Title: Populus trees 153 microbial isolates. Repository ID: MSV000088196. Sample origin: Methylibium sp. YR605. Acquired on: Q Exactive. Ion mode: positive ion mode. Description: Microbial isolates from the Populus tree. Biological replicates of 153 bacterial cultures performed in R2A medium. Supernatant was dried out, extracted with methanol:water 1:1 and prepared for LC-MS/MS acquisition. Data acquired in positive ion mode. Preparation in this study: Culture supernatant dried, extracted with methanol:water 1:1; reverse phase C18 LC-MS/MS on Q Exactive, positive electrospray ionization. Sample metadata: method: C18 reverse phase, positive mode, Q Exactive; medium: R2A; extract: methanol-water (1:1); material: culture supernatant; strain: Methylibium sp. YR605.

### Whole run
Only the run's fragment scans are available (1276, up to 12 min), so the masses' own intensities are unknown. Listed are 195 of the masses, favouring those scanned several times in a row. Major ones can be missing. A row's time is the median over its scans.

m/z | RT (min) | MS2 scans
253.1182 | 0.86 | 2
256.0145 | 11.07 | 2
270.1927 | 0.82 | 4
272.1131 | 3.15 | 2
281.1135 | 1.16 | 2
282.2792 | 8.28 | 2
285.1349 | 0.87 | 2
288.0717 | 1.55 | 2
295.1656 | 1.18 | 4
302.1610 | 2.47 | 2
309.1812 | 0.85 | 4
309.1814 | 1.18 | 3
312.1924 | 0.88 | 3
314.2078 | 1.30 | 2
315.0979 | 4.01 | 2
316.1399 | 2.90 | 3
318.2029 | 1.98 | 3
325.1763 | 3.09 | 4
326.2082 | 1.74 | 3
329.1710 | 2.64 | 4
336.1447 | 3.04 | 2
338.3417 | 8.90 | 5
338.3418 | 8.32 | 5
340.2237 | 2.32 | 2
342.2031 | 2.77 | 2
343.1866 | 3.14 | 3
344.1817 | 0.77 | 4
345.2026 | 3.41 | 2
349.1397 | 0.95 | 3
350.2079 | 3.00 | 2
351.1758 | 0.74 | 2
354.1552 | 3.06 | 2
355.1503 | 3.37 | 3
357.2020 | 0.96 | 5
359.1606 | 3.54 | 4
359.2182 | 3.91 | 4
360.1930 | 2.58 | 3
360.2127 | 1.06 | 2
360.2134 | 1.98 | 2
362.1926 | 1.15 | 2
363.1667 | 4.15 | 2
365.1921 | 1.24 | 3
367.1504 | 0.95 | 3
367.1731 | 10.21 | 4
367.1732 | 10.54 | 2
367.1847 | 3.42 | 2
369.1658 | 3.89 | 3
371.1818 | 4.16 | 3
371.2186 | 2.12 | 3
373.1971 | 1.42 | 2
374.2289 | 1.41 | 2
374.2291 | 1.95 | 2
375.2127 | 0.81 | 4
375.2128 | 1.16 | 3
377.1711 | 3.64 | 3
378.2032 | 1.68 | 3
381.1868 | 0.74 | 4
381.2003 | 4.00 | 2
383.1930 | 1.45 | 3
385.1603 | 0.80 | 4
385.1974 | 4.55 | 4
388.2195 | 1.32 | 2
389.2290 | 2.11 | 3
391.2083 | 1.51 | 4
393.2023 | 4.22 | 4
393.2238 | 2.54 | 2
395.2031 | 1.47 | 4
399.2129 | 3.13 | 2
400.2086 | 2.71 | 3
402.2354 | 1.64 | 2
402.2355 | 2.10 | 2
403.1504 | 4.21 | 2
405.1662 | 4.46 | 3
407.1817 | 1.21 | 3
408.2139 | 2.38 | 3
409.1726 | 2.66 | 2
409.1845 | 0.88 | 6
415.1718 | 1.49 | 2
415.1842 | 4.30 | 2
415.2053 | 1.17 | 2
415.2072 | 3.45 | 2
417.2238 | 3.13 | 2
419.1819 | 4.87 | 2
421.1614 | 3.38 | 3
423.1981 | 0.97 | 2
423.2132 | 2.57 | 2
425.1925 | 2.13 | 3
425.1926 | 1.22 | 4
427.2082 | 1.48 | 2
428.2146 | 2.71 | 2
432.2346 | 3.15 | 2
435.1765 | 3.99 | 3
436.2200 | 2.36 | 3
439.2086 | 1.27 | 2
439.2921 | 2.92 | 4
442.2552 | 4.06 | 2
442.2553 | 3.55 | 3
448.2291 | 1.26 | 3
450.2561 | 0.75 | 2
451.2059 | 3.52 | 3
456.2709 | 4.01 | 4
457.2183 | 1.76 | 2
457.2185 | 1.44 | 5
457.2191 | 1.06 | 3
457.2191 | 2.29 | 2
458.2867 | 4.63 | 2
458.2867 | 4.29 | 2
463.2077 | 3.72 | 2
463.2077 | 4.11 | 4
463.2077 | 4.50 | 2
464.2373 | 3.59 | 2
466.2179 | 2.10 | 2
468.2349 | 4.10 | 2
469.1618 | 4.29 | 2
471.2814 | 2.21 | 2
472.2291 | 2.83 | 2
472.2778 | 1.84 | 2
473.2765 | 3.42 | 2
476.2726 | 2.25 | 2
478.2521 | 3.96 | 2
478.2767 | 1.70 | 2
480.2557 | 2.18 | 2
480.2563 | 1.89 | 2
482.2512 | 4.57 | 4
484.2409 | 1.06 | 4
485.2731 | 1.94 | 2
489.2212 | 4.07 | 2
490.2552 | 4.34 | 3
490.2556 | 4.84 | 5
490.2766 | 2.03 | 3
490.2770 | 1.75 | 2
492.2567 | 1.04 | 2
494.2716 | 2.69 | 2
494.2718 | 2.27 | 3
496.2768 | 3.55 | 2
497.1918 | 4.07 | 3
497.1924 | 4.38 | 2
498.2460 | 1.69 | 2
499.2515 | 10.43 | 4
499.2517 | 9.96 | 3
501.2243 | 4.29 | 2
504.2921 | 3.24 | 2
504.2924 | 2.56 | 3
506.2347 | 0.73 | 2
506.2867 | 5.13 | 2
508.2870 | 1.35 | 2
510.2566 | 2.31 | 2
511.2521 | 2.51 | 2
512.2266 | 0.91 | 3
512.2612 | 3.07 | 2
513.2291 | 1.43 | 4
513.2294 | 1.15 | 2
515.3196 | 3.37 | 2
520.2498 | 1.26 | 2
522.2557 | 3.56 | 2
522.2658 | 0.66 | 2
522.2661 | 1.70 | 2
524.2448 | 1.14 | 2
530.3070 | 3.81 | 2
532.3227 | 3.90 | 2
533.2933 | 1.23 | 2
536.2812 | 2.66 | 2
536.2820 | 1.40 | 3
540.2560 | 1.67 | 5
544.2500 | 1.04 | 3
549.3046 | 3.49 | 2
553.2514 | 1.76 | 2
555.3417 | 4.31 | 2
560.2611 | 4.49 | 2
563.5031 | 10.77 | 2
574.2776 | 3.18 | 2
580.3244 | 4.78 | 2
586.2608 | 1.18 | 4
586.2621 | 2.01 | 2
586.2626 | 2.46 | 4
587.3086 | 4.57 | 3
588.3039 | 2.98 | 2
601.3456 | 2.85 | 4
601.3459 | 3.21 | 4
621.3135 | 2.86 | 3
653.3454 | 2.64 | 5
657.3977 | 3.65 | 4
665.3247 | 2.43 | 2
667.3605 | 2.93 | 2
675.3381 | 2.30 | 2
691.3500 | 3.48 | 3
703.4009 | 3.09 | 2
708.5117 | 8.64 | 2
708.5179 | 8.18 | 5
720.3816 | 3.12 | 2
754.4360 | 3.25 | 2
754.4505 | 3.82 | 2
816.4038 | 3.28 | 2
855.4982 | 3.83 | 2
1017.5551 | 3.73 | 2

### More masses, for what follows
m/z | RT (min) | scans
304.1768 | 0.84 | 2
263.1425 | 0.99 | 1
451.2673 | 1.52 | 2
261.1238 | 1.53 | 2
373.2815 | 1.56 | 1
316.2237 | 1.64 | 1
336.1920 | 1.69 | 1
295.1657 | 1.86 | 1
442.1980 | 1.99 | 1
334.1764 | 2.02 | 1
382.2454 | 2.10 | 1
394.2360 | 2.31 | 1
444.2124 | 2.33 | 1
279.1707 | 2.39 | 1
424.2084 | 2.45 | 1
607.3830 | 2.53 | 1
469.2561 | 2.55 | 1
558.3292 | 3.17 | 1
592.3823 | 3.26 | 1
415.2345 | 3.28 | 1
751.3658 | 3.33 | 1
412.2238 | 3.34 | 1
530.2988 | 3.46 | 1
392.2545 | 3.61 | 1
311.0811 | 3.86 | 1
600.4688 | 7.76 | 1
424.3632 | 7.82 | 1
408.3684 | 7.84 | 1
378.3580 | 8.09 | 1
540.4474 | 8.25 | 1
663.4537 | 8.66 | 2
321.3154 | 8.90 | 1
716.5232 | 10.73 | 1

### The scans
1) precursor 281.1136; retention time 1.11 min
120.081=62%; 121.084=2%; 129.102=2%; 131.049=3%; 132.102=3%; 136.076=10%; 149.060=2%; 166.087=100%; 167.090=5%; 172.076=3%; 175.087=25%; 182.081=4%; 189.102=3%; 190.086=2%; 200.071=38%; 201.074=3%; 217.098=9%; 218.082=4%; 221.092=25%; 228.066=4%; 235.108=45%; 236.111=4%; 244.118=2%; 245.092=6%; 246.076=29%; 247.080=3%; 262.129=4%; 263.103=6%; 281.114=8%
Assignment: [M+H]+, C13H16N2O5, NC(CC(=O)O)C(O)=NC(Cc1ccccc1)C(=O)O, Asp-Phe [level 2]. (Organic acids and derivatives > Carboxylic acids and derivatives).
Peak assignments:
- 131.049 = C9H7O+
- 149.060 = C9H9O2+
- 166.087 = C9H12NO2+
- 172.076 = C11H10NO+
- 175.087 = C10H11N2O+
- 189.102 = C11H13N2O+ (C2H4O4 lost)
- 190.086 = C11H12NO2+ (C2H5NO3 lost)
- 200.071 = C12H10NO2+
- 217.098 = C12H13N2O2+ (CH2O2 + H2O lost)
- 218.082 = C12H12NO3+ (CH5NO2 lost)
- 221.092 = C11H13N2O3+ (C2H4O2 lost)
- 228.066 = C13H10NO3+ (2 H2O + NH3 lost)
- 235.108 = C12H15N2O3+ (CH2O2 lost)
- 245.092 = C13H13N2O3+ (2 H2O lost)
- 246.076 = C13H12NO4+ (H2O + NH3 lost)
- 263.103 = C13H15N2O4+ (H2O lost)
- 281.114 = C13H17N2O5+ precursor

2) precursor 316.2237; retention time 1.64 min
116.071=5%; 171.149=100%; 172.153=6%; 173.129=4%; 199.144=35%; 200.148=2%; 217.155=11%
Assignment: [M+H]+ of C15H29N3O4; probably CC(C)C(N)C(=O)NC(C(=O)NC(C(=O)O)C(C)C)C(C)C or a near isomer. Confidence 0.71.
Peak assignments:
- 116.071 = C5H10NO2+
- 171.149 = C9H19N2O+
- 199.144 = C10H19N2O2+
- 217.155 = C10H21N2O3+ (C5H9NO lost)

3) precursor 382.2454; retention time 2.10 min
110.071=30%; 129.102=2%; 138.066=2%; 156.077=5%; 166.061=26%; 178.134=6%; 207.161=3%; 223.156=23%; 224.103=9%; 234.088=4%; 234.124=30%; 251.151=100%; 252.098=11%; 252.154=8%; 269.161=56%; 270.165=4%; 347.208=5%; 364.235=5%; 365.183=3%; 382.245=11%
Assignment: [M+H]+ of C18H31N5O4; a weak lead is CCC(C)C(N)C(=O)NC(Cc1cnc[nH]1)C(=O)NC(CC(C)C)C(=O)O or something close to it. Confidence 0.52. Class: Polypeptides.
Peak assignments:
- 110.071 = C5H8N3+
- 156.077 = C6H10N3O2+
- 166.061 = C7H8N3O2+
- 178.134 = C10H16N3+
- 223.156 = C11H19N4O+
- 224.103 = C10H14N3O3+
- 234.124 = C12H16N3O2+
- 251.151 = C12H19N4O2+
- 252.098 = C11H14N3O4+
- 269.161 = C12H21N4O3+
- 347.208 = C18H27N4O3+ (H2O + NH3 lost)
- 364.235 = C18H30N5O3+ (H2O lost)
- 382.245 = C18H32N5O4+ precursor

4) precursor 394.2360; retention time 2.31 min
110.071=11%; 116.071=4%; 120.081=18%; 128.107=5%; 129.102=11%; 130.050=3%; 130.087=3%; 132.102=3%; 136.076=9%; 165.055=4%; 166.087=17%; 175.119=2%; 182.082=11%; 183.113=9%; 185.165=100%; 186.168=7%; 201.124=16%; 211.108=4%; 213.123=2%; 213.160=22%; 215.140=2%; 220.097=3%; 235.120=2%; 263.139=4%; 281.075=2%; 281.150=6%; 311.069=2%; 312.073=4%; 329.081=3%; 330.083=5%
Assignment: [M+H]+ of C20H31N3O5; a weak lead is Val-Leu-Tyr, CC(C)CC(NC(=O)C(N)C(C)C)C(=O)NC(Cc1ccc(O)cc1)C(=O)O or something close to it. Confidence 0.52. Class: Polypeptides.
Peak assignments:
- 110.071 = C5H8N3+
- 128.107 = C7H14NO+
- 136.076 = C8H10NO+
- 165.055 = C9H9O3+
- 166.087 = C9H12NO2+
- 182.082 = C9H12NO3+
- 183.113 = C9H15N2O2+
- 185.165 = C10H21N2O+
- 201.124 = C9H17N2O3+
- 213.160 = C11H21N2O2+
- 263.139 = C14H19N2O3+
- 281.150 = C14H21N2O4+

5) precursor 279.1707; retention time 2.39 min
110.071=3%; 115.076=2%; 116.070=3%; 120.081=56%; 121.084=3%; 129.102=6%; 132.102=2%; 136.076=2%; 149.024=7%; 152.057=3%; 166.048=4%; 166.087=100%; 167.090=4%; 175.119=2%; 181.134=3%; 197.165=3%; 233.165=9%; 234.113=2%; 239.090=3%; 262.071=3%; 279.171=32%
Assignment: [M+H]+ of C15H22N2O3; a weak lead is H-Leu-Phe-OH, CC(C)CC(N)C(=O)NC(Cc1ccccc1)C(=O)O or something close to it. Confidence 0.58. Class: Carboxylic acids and derivatives.
Peak assignments:
- 149.024 = C8H5O3+
- 166.087 = C9H12NO2+
- 233.165 = C14H21N2O+ (CH2O2 lost)
- 279.171 = C15H23N2O3+ precursor

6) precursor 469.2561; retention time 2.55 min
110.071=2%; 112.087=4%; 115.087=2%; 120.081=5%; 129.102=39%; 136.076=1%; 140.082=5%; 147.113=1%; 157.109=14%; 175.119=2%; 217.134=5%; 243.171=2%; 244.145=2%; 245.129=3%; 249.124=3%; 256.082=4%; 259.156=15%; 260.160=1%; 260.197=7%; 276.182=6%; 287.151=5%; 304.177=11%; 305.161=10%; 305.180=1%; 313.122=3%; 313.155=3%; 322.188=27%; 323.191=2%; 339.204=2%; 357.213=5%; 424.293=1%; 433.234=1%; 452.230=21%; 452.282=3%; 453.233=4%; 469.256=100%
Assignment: [M+H]+ of C24H32N6O4; a weak lead is Arg-Phe-Phe, NC(N)=NCCCC(N)C(=O)NC(Cc1ccccc1)C(=O)NC(Cc1ccccc1)C(=O)O or something close to it. Confidence 0.52. Class: Polypeptides.
Peak assignments:
- 110.071 = C5H8N3+
- 112.087 = C5H10N3+
- 115.087 = C5H11N2O+
- 140.082 = C6H10N3O+
- 157.109 = C6H13N4O+
- 175.119 = C6H15N4O2+
- 217.134 = C13H17N2O+
- 243.171 = C12H23N2O3+
- 244.145 = C14H18N3O+
- 245.129 = C14H17N2O2+
- 249.124 = C13H17N2O3+
- 259.156 = C14H19N4O+
- 260.197 = C12H26N3O3+
- 276.182 = C14H22N5O+
- 287.151 = C15H19N4O2+
- 304.177 = C15H22N5O2+
- 305.161 = C15H21N4O3+
- 313.155 = C18H21N2O3+
- 322.188 = C15H24N5O3+
- 339.204 = C16H27N4O4+
- 452.230 = C24H30N5O4+ (NH3 lost)
- 469.256 = C24H33N6O4+ precursor
Chance of each structure for C24H32N6O4 [M+H]+:
- Arg-Phe-Phe, NC(N)=NCCCC(N)C(=O)NC(Cc1ccccc1)C(=O)NC(Cc1ccccc1)C(=O)O 0.39
- Phe-Arg-Phe, NC(N)=NCCCC(NC(=O)C(N)Cc1ccccc1)C(=O)NC(Cc1ccccc1)C(=O)O 0.05
- not listed 0.56

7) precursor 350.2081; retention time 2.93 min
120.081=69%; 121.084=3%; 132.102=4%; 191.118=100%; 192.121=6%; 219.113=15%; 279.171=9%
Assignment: [M+H]+ of C18H27N3O4; a weak lead is Ala-Phe-Leu, CC(C)CC(NC(=O)C(Cc1ccccc1)NC(=O)C(C)N)C(=O)O or something close to it. Confidence 0.51.
Peak assignments:
- 132.102 = C6H14NO2+
- 191.118 = C11H15N2O+
- 219.113 = C12H15N2O2+
- 279.171 = C15H23N2O3+ (C3H5NO lost)
Chance of each structure for C18H27N3O4 [M+H]+:
- Ala-Phe-Leu, CC(C)CC(NC(=O)C(Cc1ccccc1)NC(=O)C(C)N)C(=O)O 0.11
- Ala-Phe-Ile, CCC(C)C(NC(=O)C(Cc1ccccc1)NC(=O)C(C)N)C(=O)O 0.06
- not listed 0.83

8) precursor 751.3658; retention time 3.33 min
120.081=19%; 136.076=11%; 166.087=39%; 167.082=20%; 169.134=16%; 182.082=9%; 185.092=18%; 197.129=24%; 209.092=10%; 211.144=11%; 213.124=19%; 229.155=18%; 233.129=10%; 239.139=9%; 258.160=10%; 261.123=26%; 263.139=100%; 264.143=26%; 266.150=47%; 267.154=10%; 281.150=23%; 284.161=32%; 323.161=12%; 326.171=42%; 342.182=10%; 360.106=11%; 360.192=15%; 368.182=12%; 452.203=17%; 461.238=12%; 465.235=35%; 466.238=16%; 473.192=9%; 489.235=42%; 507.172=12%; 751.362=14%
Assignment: [M+H]+ of C38H50N6O10; a weak lead is CC(C)C(NC(=O)C1CCCN1C(=O)C(N)Cc1ccc(O)cc1)C(=O)NC(CCC(=O)O)C(=O)N1CCCC1C(=O)NC(Cc1ccccc1)C(=O)O or something close to it. Confidence 0.51. Class: Carboxylic acids and derivatives.
Peak assignments:
- 136.076 = C8H10NO+
- 166.087 = C9H12NO2+
- 167.082 = C8H11N2O2+
- 169.134 = C9H17N2O+
- 182.082 = C9H12NO3+
- 185.092 = C8H13N2O3+
- 197.129 = C10H17N2O2+
- 209.092 = C10H13N2O3+
- 211.144 = C11H19N2O2+
- 213.124 = C10H17N2O3+
- 229.155 = C11H21N2O3+
- 233.129 = C13H17N2O2+
- 239.139 = C12H19N2O3+
- 258.160 = C15H20N3O+
- 261.123 = C14H17N2O3+
- 263.139 = C14H19N2O3+
- 266.150 = C13H20N3O3+
- 284.161 = C13H22N3O4+
- 326.171 = C15H24N3O5+
- 342.182 = C19H24N3O3+
- 360.192 = C19H26N3O4+
- 368.182 = C17H26N3O6+
- 452.203 = C21H30N3O8+
- 465.235 = C22H33N4O7+
- 489.235 = C24H33N4O7+
- 507.172 = C22H27N4O10+
- 751.362 = C38H51N6O10+ precursor
Chance of each structure for C38H50N6O10 [M+H]+:
- CC(C)C(NC(=O)C1CCCN1C(=O)C(N)Cc1ccc(O)cc1)C(=O)NC(CCC(=O)O)C(=O)N1CCCC1C(=O)NC(Cc1ccccc1)C(=O)O 0.22
- CC(C)C(NC(=O)C(N)Cc1ccc(O)cc1)C(=O)N1CCCC1C(=O)NC(CCC(=O)O)C(=O)N1CCCC1C(=O)NC(Cc1ccccc1)C(=O)O 0.05
- not listed 0.73

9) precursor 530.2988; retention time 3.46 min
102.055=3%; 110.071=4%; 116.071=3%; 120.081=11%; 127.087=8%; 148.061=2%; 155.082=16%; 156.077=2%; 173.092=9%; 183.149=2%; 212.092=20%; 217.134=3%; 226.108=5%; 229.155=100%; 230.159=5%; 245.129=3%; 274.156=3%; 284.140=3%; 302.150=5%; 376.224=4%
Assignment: [M+H]+ of C27H39N5O6; a weak lead is CCC(C)C(NC(=O)C1CCCN1C(=O)C(Cc1ccccc1)NC(=O)C1CCCN1C(=O)CN)C(=O)O or something close to it. Confidence 0.51.
Peak assignments:
- 127.087 = C6H11N2O+
- 155.082 = C7H11N2O2+
- 173.092 = C7H13N2O3+
- 212.092 = C10H14NO4+
- 226.108 = C11H16NO4+
- 229.155 = C11H21N2O3+
- 302.150 = C16H20N3O3+
- 376.224 = C20H30N3O4+

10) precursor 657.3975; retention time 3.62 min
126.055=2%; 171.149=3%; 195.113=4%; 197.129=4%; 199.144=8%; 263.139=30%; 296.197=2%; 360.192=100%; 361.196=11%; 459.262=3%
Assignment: [M+H]+ of C34H52N6O7; probably CC(C)C(N)C(=O)NC(C(=O)NC(C(=O)N1CCCC1C(=O)N1CCCC1C(=O)NC(Cc1ccccc1)C(=O)O)C(C)C)C(C)C or a near isomer. Confidence 0.72. Class: Polypeptides.
Peak assignments:
- 199.144 = C10H19N2O2+
- 263.139 = C14H19N2O3+
- 360.192 = C19H26N3O4+

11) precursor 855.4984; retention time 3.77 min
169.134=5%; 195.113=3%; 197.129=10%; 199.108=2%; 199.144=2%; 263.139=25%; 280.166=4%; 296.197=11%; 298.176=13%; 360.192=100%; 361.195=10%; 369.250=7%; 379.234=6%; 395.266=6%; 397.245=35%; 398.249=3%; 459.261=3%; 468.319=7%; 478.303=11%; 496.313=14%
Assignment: [M+H]+ of C43H66N8O10; a weak lead is CC(C)C(NC(=O)C(NC(=O)C1CCCN1C(=O)C(N)C(C)O)C(C)C)C(=O)NC(C(=O)N1CCCC1C(=O)N1CCCC1C(=O)NC(Cc1ccccc1)C(=O)O)C(C)C or something close to it. Confidence 0.63.
Peak assignments:
- 169.134 = C9H17N2O+
- 197.129 = C10H17N2O2+
- 263.139 = C14H19N2O3+
- 296.197 = C15H26N3O3+
- 298.176 = C14H24N3O4+

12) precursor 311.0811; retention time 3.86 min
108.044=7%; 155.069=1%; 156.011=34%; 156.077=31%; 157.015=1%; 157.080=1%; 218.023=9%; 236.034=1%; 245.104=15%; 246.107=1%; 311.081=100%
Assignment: Level 2: Sulfadimethoxine | C12H14N4O4S | [M+H]+ | O=S(=O)(Nc1cc(OC)nc(OC)n1)c1ccc(N)cc1. Class: Benzenoids > Benzene and substituted derivatives.
Peak assignments:
- 108.044 = C6H6NO+
- 156.011 = C6H6NO2S+
- 156.077 = C6H10N3O2+
- 218.023 = C6H8N3O4S+ (C6H7N lost)
- 245.104 = C12H13N4O2+ (H2O2S lost)
- 311.081 = C12H15N4O4S+ precursor

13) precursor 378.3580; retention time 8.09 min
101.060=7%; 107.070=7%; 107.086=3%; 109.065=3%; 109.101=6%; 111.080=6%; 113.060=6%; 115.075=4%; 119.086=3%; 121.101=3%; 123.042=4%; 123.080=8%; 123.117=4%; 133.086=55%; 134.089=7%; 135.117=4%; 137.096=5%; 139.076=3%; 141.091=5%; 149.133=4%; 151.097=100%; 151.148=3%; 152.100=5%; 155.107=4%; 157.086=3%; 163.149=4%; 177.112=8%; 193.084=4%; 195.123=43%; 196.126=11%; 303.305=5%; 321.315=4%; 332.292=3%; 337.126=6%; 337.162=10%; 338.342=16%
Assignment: [M+NH4]+ of C21H44O4; a weak lead is 2-[2-(2-pentadecoxyethoxy)ethoxy]ethanol, CCCCCCCCCCCCCCCOCCOCCOCCO or something close to it. Confidence 0.54.
Peak assignments:
- 101.060 = C5H9O2+
- 107.070 = C4H11O3+
- 109.101 = C8H13+
- 111.080 = C7H11O+
- 113.060 = C6H9O2+
- 123.080 = C8H11O+
- 123.117 = C9H15+
- 137.096 = C9H13O+
- 141.091 = C8H13O2+
- 151.097 = C6H15O4+

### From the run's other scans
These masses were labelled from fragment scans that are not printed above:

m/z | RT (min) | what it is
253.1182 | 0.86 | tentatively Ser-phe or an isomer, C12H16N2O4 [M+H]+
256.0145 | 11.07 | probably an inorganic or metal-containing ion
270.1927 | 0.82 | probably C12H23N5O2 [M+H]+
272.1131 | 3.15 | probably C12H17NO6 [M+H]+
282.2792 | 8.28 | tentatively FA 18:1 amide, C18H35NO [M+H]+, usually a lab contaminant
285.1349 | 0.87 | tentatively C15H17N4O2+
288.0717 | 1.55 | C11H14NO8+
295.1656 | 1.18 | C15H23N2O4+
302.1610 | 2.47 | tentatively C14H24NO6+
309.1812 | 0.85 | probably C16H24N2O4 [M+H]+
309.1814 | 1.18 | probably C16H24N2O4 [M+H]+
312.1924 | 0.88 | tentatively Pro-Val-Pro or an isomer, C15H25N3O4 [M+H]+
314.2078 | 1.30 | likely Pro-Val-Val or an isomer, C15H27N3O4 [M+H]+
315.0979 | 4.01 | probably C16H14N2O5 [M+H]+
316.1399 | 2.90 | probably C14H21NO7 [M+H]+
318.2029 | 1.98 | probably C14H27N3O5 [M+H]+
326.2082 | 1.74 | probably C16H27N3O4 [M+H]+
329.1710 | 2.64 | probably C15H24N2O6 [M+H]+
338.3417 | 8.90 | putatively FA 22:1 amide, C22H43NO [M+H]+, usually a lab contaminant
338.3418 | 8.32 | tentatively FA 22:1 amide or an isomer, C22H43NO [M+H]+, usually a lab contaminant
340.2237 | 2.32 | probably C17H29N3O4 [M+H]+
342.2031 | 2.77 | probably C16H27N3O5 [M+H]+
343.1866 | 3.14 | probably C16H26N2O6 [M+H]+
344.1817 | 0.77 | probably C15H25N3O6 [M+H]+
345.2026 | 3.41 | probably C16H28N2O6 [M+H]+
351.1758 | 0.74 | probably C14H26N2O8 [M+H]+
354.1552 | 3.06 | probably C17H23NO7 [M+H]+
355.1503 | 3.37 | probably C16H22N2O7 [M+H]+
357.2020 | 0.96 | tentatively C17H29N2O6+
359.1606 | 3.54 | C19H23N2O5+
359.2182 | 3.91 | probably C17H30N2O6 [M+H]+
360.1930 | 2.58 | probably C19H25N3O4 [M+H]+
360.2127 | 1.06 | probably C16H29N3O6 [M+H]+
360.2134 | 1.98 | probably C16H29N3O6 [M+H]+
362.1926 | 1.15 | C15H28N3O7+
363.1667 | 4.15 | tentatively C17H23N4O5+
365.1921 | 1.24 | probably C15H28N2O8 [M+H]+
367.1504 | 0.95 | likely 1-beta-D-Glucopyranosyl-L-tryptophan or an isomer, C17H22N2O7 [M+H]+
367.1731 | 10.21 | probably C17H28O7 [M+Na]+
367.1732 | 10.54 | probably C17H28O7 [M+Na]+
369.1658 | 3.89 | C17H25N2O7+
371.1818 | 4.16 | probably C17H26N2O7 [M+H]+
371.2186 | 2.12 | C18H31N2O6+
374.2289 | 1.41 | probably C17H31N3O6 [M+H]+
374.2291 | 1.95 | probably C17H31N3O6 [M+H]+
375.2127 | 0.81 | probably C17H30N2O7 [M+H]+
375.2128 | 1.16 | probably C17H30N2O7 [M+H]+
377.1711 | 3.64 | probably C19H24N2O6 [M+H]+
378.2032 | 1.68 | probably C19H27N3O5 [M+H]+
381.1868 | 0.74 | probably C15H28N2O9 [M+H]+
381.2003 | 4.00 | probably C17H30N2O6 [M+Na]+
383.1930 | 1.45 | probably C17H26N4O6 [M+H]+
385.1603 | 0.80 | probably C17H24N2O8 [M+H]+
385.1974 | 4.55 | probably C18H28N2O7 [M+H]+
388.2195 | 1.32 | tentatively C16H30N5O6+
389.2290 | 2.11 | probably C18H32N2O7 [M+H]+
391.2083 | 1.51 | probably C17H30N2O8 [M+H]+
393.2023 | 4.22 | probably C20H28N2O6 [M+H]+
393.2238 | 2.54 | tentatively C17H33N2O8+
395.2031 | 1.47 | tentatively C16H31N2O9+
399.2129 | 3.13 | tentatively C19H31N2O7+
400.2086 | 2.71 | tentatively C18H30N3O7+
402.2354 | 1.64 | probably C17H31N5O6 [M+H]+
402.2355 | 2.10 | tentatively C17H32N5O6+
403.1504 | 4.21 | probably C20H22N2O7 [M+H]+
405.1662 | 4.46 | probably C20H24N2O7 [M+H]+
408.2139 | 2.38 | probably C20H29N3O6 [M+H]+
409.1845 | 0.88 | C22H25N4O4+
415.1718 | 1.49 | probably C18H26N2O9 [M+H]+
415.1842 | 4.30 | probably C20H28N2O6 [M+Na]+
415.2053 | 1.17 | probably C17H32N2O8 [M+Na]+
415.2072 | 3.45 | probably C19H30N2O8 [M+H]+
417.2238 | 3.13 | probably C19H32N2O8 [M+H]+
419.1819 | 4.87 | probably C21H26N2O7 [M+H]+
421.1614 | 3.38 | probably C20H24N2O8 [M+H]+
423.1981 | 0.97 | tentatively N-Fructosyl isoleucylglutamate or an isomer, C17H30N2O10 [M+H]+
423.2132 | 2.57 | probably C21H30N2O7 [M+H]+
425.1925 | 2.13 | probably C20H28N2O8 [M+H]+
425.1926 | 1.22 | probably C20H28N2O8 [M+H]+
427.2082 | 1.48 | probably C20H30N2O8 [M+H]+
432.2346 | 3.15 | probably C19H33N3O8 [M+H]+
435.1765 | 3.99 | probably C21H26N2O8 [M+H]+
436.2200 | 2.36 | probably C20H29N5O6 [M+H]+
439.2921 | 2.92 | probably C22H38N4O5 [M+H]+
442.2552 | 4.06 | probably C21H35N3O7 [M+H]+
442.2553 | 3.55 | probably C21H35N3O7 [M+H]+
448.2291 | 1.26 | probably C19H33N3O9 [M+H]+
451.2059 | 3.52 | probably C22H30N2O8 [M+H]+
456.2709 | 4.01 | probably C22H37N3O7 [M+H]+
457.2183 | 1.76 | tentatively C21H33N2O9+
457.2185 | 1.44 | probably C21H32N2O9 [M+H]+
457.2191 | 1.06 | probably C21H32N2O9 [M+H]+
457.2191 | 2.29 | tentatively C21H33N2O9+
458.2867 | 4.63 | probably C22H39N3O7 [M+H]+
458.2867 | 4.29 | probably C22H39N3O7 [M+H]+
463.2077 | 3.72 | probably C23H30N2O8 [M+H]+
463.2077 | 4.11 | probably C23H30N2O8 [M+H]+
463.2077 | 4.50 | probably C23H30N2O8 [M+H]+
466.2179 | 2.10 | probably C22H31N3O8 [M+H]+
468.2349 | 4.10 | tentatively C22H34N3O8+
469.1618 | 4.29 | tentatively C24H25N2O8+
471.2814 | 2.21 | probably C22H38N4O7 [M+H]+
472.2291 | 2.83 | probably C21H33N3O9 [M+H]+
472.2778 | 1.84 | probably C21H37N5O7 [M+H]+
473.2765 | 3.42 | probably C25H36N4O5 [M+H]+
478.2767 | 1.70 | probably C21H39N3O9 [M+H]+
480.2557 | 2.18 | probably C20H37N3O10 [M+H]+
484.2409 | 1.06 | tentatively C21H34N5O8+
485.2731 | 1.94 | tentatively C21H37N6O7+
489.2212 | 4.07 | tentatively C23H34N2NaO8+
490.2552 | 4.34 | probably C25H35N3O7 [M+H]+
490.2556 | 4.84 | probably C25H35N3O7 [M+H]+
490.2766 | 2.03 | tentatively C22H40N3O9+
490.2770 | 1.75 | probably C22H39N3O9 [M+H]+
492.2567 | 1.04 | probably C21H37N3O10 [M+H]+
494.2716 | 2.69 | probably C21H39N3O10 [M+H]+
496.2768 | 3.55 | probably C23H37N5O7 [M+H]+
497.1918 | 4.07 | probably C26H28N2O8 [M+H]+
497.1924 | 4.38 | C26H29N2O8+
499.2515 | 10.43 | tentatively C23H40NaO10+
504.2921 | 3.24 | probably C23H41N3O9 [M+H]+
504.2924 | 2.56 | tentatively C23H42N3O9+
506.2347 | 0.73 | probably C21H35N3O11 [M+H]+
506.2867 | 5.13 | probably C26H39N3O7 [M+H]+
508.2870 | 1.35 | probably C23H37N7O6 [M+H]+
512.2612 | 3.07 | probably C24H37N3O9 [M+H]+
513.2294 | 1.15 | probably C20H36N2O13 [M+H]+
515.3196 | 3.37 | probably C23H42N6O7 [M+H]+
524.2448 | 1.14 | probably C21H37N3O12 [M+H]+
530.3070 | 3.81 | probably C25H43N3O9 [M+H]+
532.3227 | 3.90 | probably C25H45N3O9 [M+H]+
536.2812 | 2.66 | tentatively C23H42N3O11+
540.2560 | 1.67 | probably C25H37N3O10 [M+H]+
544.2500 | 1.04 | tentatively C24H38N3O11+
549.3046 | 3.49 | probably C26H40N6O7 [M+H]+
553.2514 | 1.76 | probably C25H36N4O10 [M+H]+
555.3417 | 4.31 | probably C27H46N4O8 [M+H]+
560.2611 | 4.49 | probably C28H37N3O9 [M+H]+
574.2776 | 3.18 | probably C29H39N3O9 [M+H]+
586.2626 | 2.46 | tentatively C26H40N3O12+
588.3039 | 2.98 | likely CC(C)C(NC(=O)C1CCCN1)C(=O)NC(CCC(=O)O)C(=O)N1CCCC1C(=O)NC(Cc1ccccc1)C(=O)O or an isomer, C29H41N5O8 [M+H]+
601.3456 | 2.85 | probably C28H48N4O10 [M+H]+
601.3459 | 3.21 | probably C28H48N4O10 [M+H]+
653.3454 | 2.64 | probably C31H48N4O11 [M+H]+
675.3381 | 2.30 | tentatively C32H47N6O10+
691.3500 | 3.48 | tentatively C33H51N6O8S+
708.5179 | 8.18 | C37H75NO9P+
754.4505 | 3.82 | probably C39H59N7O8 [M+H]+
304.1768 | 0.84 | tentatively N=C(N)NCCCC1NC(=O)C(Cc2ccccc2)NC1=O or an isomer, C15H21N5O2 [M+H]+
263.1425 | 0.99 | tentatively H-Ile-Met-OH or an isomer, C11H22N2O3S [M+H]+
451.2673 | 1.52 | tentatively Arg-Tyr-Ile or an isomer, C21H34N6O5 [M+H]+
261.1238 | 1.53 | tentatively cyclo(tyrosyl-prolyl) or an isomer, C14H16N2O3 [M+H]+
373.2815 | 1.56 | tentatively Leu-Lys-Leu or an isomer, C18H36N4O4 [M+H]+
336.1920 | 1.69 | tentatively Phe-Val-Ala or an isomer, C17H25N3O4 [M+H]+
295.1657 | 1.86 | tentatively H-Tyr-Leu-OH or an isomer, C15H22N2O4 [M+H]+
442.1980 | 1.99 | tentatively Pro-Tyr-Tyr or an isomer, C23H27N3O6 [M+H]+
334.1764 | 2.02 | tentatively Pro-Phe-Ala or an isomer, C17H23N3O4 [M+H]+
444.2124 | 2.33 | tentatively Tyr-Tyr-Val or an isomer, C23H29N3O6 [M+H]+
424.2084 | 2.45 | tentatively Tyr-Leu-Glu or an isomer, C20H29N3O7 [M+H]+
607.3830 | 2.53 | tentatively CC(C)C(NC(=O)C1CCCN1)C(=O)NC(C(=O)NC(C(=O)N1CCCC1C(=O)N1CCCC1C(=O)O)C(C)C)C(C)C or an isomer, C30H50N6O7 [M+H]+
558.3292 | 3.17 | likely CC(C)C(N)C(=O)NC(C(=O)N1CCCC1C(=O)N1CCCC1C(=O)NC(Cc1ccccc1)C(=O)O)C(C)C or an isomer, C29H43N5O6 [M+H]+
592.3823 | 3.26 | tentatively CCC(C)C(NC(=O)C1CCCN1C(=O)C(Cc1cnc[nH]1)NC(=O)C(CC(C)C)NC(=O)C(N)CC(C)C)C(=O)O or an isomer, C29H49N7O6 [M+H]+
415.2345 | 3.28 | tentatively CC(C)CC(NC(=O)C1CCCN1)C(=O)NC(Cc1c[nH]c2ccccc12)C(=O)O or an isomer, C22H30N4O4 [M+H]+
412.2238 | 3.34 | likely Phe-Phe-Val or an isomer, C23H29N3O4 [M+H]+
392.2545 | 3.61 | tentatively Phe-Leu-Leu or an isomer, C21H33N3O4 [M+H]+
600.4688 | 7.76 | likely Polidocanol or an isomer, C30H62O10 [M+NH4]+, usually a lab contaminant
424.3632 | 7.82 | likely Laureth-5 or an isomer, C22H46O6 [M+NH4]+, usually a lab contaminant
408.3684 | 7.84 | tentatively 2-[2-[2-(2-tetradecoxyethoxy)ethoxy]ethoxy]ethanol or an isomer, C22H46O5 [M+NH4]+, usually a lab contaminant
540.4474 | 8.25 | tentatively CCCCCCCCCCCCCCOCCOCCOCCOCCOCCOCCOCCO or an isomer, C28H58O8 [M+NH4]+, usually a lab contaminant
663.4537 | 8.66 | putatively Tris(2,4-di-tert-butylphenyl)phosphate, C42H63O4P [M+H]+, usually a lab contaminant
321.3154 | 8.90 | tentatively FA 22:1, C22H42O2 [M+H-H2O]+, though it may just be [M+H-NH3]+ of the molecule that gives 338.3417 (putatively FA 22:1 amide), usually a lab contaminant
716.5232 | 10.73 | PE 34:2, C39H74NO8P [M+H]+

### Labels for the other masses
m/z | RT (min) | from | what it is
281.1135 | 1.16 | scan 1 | putatively Asp-Phe, C13H16N2O5 [M+H]+
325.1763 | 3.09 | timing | probably [M+H-H2O]+ of the molecule that gives 343.1866 (C16H26N2O6)
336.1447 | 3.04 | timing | probably [M+H-H2O]+ of the molecule that gives 354.1552 (C17H23NO7)
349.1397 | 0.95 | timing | probably [M+H-H2O]+ of the molecule that gives 367.1504 (likely 1-beta-D-Glucopyranosyl-L-tryptophan or an isomer)
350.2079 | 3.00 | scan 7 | tentatively Ala-Phe-Leu or an isomer, C18H27N3O4 [M+H]+
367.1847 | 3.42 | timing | probably [M+Na]+ of the molecule that gives 345.2026 (C16H28N2O6)
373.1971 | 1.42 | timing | probably [M+H-H2O]+ of the molecule that gives 391.2083 (C17H30N2O8)
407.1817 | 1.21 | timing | probably [M+H-H2O]+ of the molecule that gives 425.1926 (C20H28N2O8)
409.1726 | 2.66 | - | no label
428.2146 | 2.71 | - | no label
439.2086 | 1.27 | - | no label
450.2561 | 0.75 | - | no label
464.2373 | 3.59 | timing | probably [M+Na]+ of the molecule that gives 442.2553 (C21H35N3O7)
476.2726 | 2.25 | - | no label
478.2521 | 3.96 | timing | probably [M+Na]+ of the molecule that gives 456.2709 (C22H37N3O7)
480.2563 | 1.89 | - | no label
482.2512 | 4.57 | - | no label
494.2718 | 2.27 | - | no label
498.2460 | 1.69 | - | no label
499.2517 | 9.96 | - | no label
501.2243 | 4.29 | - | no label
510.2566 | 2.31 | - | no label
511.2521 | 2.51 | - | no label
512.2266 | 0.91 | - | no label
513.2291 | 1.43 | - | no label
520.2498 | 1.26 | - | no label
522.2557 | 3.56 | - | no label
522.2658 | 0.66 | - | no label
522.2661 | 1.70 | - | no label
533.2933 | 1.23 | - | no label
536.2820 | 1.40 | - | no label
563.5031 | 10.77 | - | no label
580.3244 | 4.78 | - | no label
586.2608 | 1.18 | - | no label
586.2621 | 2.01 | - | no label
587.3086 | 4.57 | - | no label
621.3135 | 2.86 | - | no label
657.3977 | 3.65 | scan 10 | likely CC(C)C(N)C(=O)NC(C(=O)NC(C(=O)N1CCCC1C(=O)N1CCCC1C(=O)NC(Cc1ccccc1)C(=O)O)C(C)C)C(C)C or an isomer, C34H52N6O7 [M+H]+
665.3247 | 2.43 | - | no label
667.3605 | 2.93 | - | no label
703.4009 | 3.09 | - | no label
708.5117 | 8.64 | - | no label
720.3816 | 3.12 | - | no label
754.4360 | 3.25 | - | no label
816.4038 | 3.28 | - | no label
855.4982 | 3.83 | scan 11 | tentatively CC(C)C(NC(=O)C(NC(=O)C1CCCN1C(=O)C(N)C(C)O)C(C)C)C(=O)NC(C(=O)N1CCCC1C(=O)N1CCCC1C(=O)NC(Cc1ccccc1)C(=O)O)C(C)C or an isomer, C43H66N8O10 [M+H]+
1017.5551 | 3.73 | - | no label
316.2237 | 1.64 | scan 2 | likely CC(C)C(N)C(=O)NC(C(=O)NC(C(=O)O)C(C)C)C(C)C or an isomer, C15H29N3O4 [M+H]+
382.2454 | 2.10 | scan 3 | tentatively CCC(C)C(N)C(=O)NC(Cc1cnc[nH]1)C(=O)NC(CC(C)C)C(=O)O or an isomer, C18H31N5O4 [M+H]+
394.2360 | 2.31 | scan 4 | tentatively Val-Leu-Tyr or an isomer, C20H31N3O5 [M+H]+
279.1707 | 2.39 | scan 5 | tentatively H-Leu-Phe-OH or an isomer, C15H22N2O3 [M+H]+
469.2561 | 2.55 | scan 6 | tentatively Arg-Phe-Phe or an isomer, C24H32N6O4 [M+H]+
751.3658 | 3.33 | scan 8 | tentatively CC(C)C(NC(=O)C1CCCN1C(=O)C(N)Cc1ccc(O)cc1)C(=O)NC(CCC(=O)O)C(=O)N1CCCC1C(=O)NC(Cc1ccccc1)C(=O)O or an isomer, C38H50N6O10 [M+H]+
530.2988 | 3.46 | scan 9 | tentatively CCC(C)C(NC(=O)C1CCCN1C(=O)C(Cc1ccccc1)NC(=O)C1CCCN1C(=O)CN)C(=O)O or an isomer, C27H39N5O6 [M+H]+
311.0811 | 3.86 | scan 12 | putatively Sulfadimethoxine, C12H14N4O4S [M+H]+, often an added standard
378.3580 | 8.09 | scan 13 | tentatively 2-[2-(2-pentadecoxyethoxy)ethoxy]ethanol or an isomer, C21H44O4 [M+NH4]+, usually a lab contaminant

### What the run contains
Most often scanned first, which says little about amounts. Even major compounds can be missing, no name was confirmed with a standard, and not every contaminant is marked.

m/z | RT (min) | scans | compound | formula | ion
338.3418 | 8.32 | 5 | tentatively FA 22:1 amide or an isomer, usually a lab contaminant | C22H43NO | [M+H]+
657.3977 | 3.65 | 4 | likely CC(C)C(N)C(=O)NC(C(=O)NC(C(=O)N1CCCC1C(=O)N1CCCC1C(=O)NC(Cc1ccccc1)C(=O)O)C(C)C)C(C)C or an isomer | C34H52N6O7 | [M+H]+
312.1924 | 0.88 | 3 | tentatively Pro-Val-Pro or an isomer | C15H25N3O4 | [M+H]+
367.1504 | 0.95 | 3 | likely 1-beta-D-Glucopyranosyl-L-tryptophan or an isomer | C17H22N2O7 | [M+H]+
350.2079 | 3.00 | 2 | tentatively Ala-Phe-Leu or an isomer | C18H27N3O4 | [M+H]+
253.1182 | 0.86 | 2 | tentatively Ser-phe or an isomer | C12H16N2O4 | [M+H]+
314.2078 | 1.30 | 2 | likely Pro-Val-Val or an isomer | C15H27N3O4 | [M+H]+
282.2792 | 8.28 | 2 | tentatively FA 18:1 amide, usually a lab contaminant | C18H35NO | [M+H]+
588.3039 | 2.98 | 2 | likely CC(C)C(NC(=O)C1CCCN1)C(=O)NC(CCC(=O)O)C(=O)N1CCCC1C(=O)NC(Cc1ccccc1)C(=O)O or an isomer | C29H41N5O8 | [M+H]+
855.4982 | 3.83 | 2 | tentatively CC(C)C(NC(=O)C(NC(=O)C1CCCN1C(=O)C(N)C(C)O)C(C)C)C(=O)NC(C(=O)N1CCCC1C(=O)N1CCCC1C(=O)NC(Cc1ccccc1)C(=O)O)C(C)C or an isomer | C43H66N8O10 | [M+H]+
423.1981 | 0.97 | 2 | tentatively N-Fructosyl isoleucylglutamate or an isomer | C17H30N2O10 | [M+H]+
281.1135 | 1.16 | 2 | putatively Asp-Phe | C13H16N2O5 | [M+H]+
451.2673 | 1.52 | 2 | tentatively Arg-Tyr-Ile or an isomer | C21H34N6O5 | [M+H]+
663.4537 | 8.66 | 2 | putatively Tris(2,4-di-tert-butylphenyl)phosphate, usually a lab contaminant | C42H63O4P | [M+H]+
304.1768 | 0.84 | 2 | tentatively N=C(N)NCCCC1NC(=O)C(Cc2ccccc2)NC1=O or an isomer | C15H21N5O2 | [M+H]+
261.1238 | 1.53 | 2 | tentatively cyclo(tyrosyl-prolyl) or an isomer | C14H16N2O3 | [M+H]+
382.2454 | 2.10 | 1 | tentatively CCC(C)C(N)C(=O)NC(Cc1cnc[nH]1)C(=O)NC(CC(C)C)C(=O)O or an isomer | C18H31N5O4 | [M+H]+
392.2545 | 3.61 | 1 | tentatively Phe-Leu-Leu or an isomer | C21H33N3O4 | [M+H]+
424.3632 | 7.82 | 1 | likely Laureth-5 or an isomer, usually a lab contaminant | C22H46O6 | [M+NH4]+
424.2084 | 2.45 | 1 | tentatively Tyr-Leu-Glu or an isomer | C20H29N3O7 | [M+H]+
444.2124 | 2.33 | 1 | tentatively Tyr-Tyr-Val or an isomer | C23H29N3O6 | [M+H]+
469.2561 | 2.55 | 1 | tentatively Arg-Phe-Phe or an isomer | C24H32N6O4 | [M+H]+
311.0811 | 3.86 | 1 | putatively Sulfadimethoxine, often an added standard | C12H14N4O4S | [M+H]+
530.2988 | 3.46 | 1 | tentatively CCC(C)C(NC(=O)C1CCCN1C(=O)C(Cc1ccccc1)NC(=O)C1CCCN1C(=O)CN)C(=O)O or an isomer | C27H39N5O6 | [M+H]+
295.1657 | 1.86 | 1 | tentatively H-Tyr-Leu-OH or an isomer | C15H22N2O4 | [M+H]+
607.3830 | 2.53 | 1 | tentatively CC(C)C(NC(=O)C1CCCN1)C(=O)NC(C(=O)NC(C(=O)N1CCCC1C(=O)N1CCCC1C(=O)O)C(C)C)C(C)C or an isomer | C30H50N6O7 | [M+H]+
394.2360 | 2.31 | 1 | tentatively Val-Leu-Tyr or an isomer | C20H31N3O5 | [M+H]+
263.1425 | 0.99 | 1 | tentatively H-Ile-Met-OH or an isomer | C11H22N2O3S | [M+H]+
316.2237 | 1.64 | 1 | likely CC(C)C(N)C(=O)NC(C(=O)NC(C(=O)O)C(C)C)C(C)C or an isomer | C15H29N3O4 | [M+H]+
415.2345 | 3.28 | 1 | tentatively CC(C)CC(NC(=O)C1CCCN1)C(=O)NC(Cc1c[nH]c2ccccc12)C(=O)O or an isomer | C22H30N4O4 | [M+H]+
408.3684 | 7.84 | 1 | tentatively 2-[2-[2-(2-tetradecoxyethoxy)ethoxy]ethoxy]ethanol or an isomer, usually a lab contaminant | C22H46O5 | [M+NH4]+
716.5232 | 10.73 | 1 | PE 34:2 | C39H74NO8P | [M+H]+
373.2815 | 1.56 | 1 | tentatively Leu-Lys-Leu or an isomer | C18H36N4O4 | [M+H]+
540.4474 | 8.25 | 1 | tentatively CCCCCCCCCCCCCCOCCOCCOCCOCCOCCOCCOCCO or an isomer, usually a lab contaminant | C28H58O8 | [M+NH4]+
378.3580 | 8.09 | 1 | tentatively 2-[2-(2-pentadecoxyethoxy)ethoxy]ethanol or an isomer, usually a lab contaminant | C21H44O4 | [M+NH4]+
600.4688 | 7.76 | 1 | likely Polidocanol or an isomer, usually a lab contaminant | C30H62O10 | [M+NH4]+
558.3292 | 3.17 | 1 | likely CC(C)C(N)C(=O)NC(C(=O)N1CCCC1C(=O)N1CCCC1C(=O)NC(Cc1ccccc1)C(=O)O)C(C)C or an isomer | C29H43N5O6 | [M+H]+
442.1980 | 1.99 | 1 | tentatively Pro-Tyr-Tyr or an isomer | C23H27N3O6 | [M+H]+
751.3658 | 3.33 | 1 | tentatively CC(C)C(NC(=O)C1CCCN1C(=O)C(N)Cc1ccc(O)cc1)C(=O)NC(CCC(=O)O)C(=O)N1CCCC1C(=O)NC(Cc1ccccc1)C(=O)O or an isomer | C38H50N6O10 | [M+H]+
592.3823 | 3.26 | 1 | tentatively CCC(C)C(NC(=O)C1CCCN1C(=O)C(Cc1cnc[nH]1)NC(=O)C(CC(C)C)NC(=O)C(N)CC(C)C)C(=O)O or an isomer | C29H49N7O6 | [M+H]+
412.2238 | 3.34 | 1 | likely Phe-Phe-Val or an isomer | C23H29N3O4 | [M+H]+
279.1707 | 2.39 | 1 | tentatively H-Leu-Phe-OH or an isomer | C15H22N2O3 | [M+H]+
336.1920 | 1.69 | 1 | tentatively Phe-Val-Ala or an isomer | C17H25N3O4 | [M+H]+
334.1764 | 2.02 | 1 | tentatively Pro-Phe-Ala or an isomer | C17H23N3O4 | [M+H]+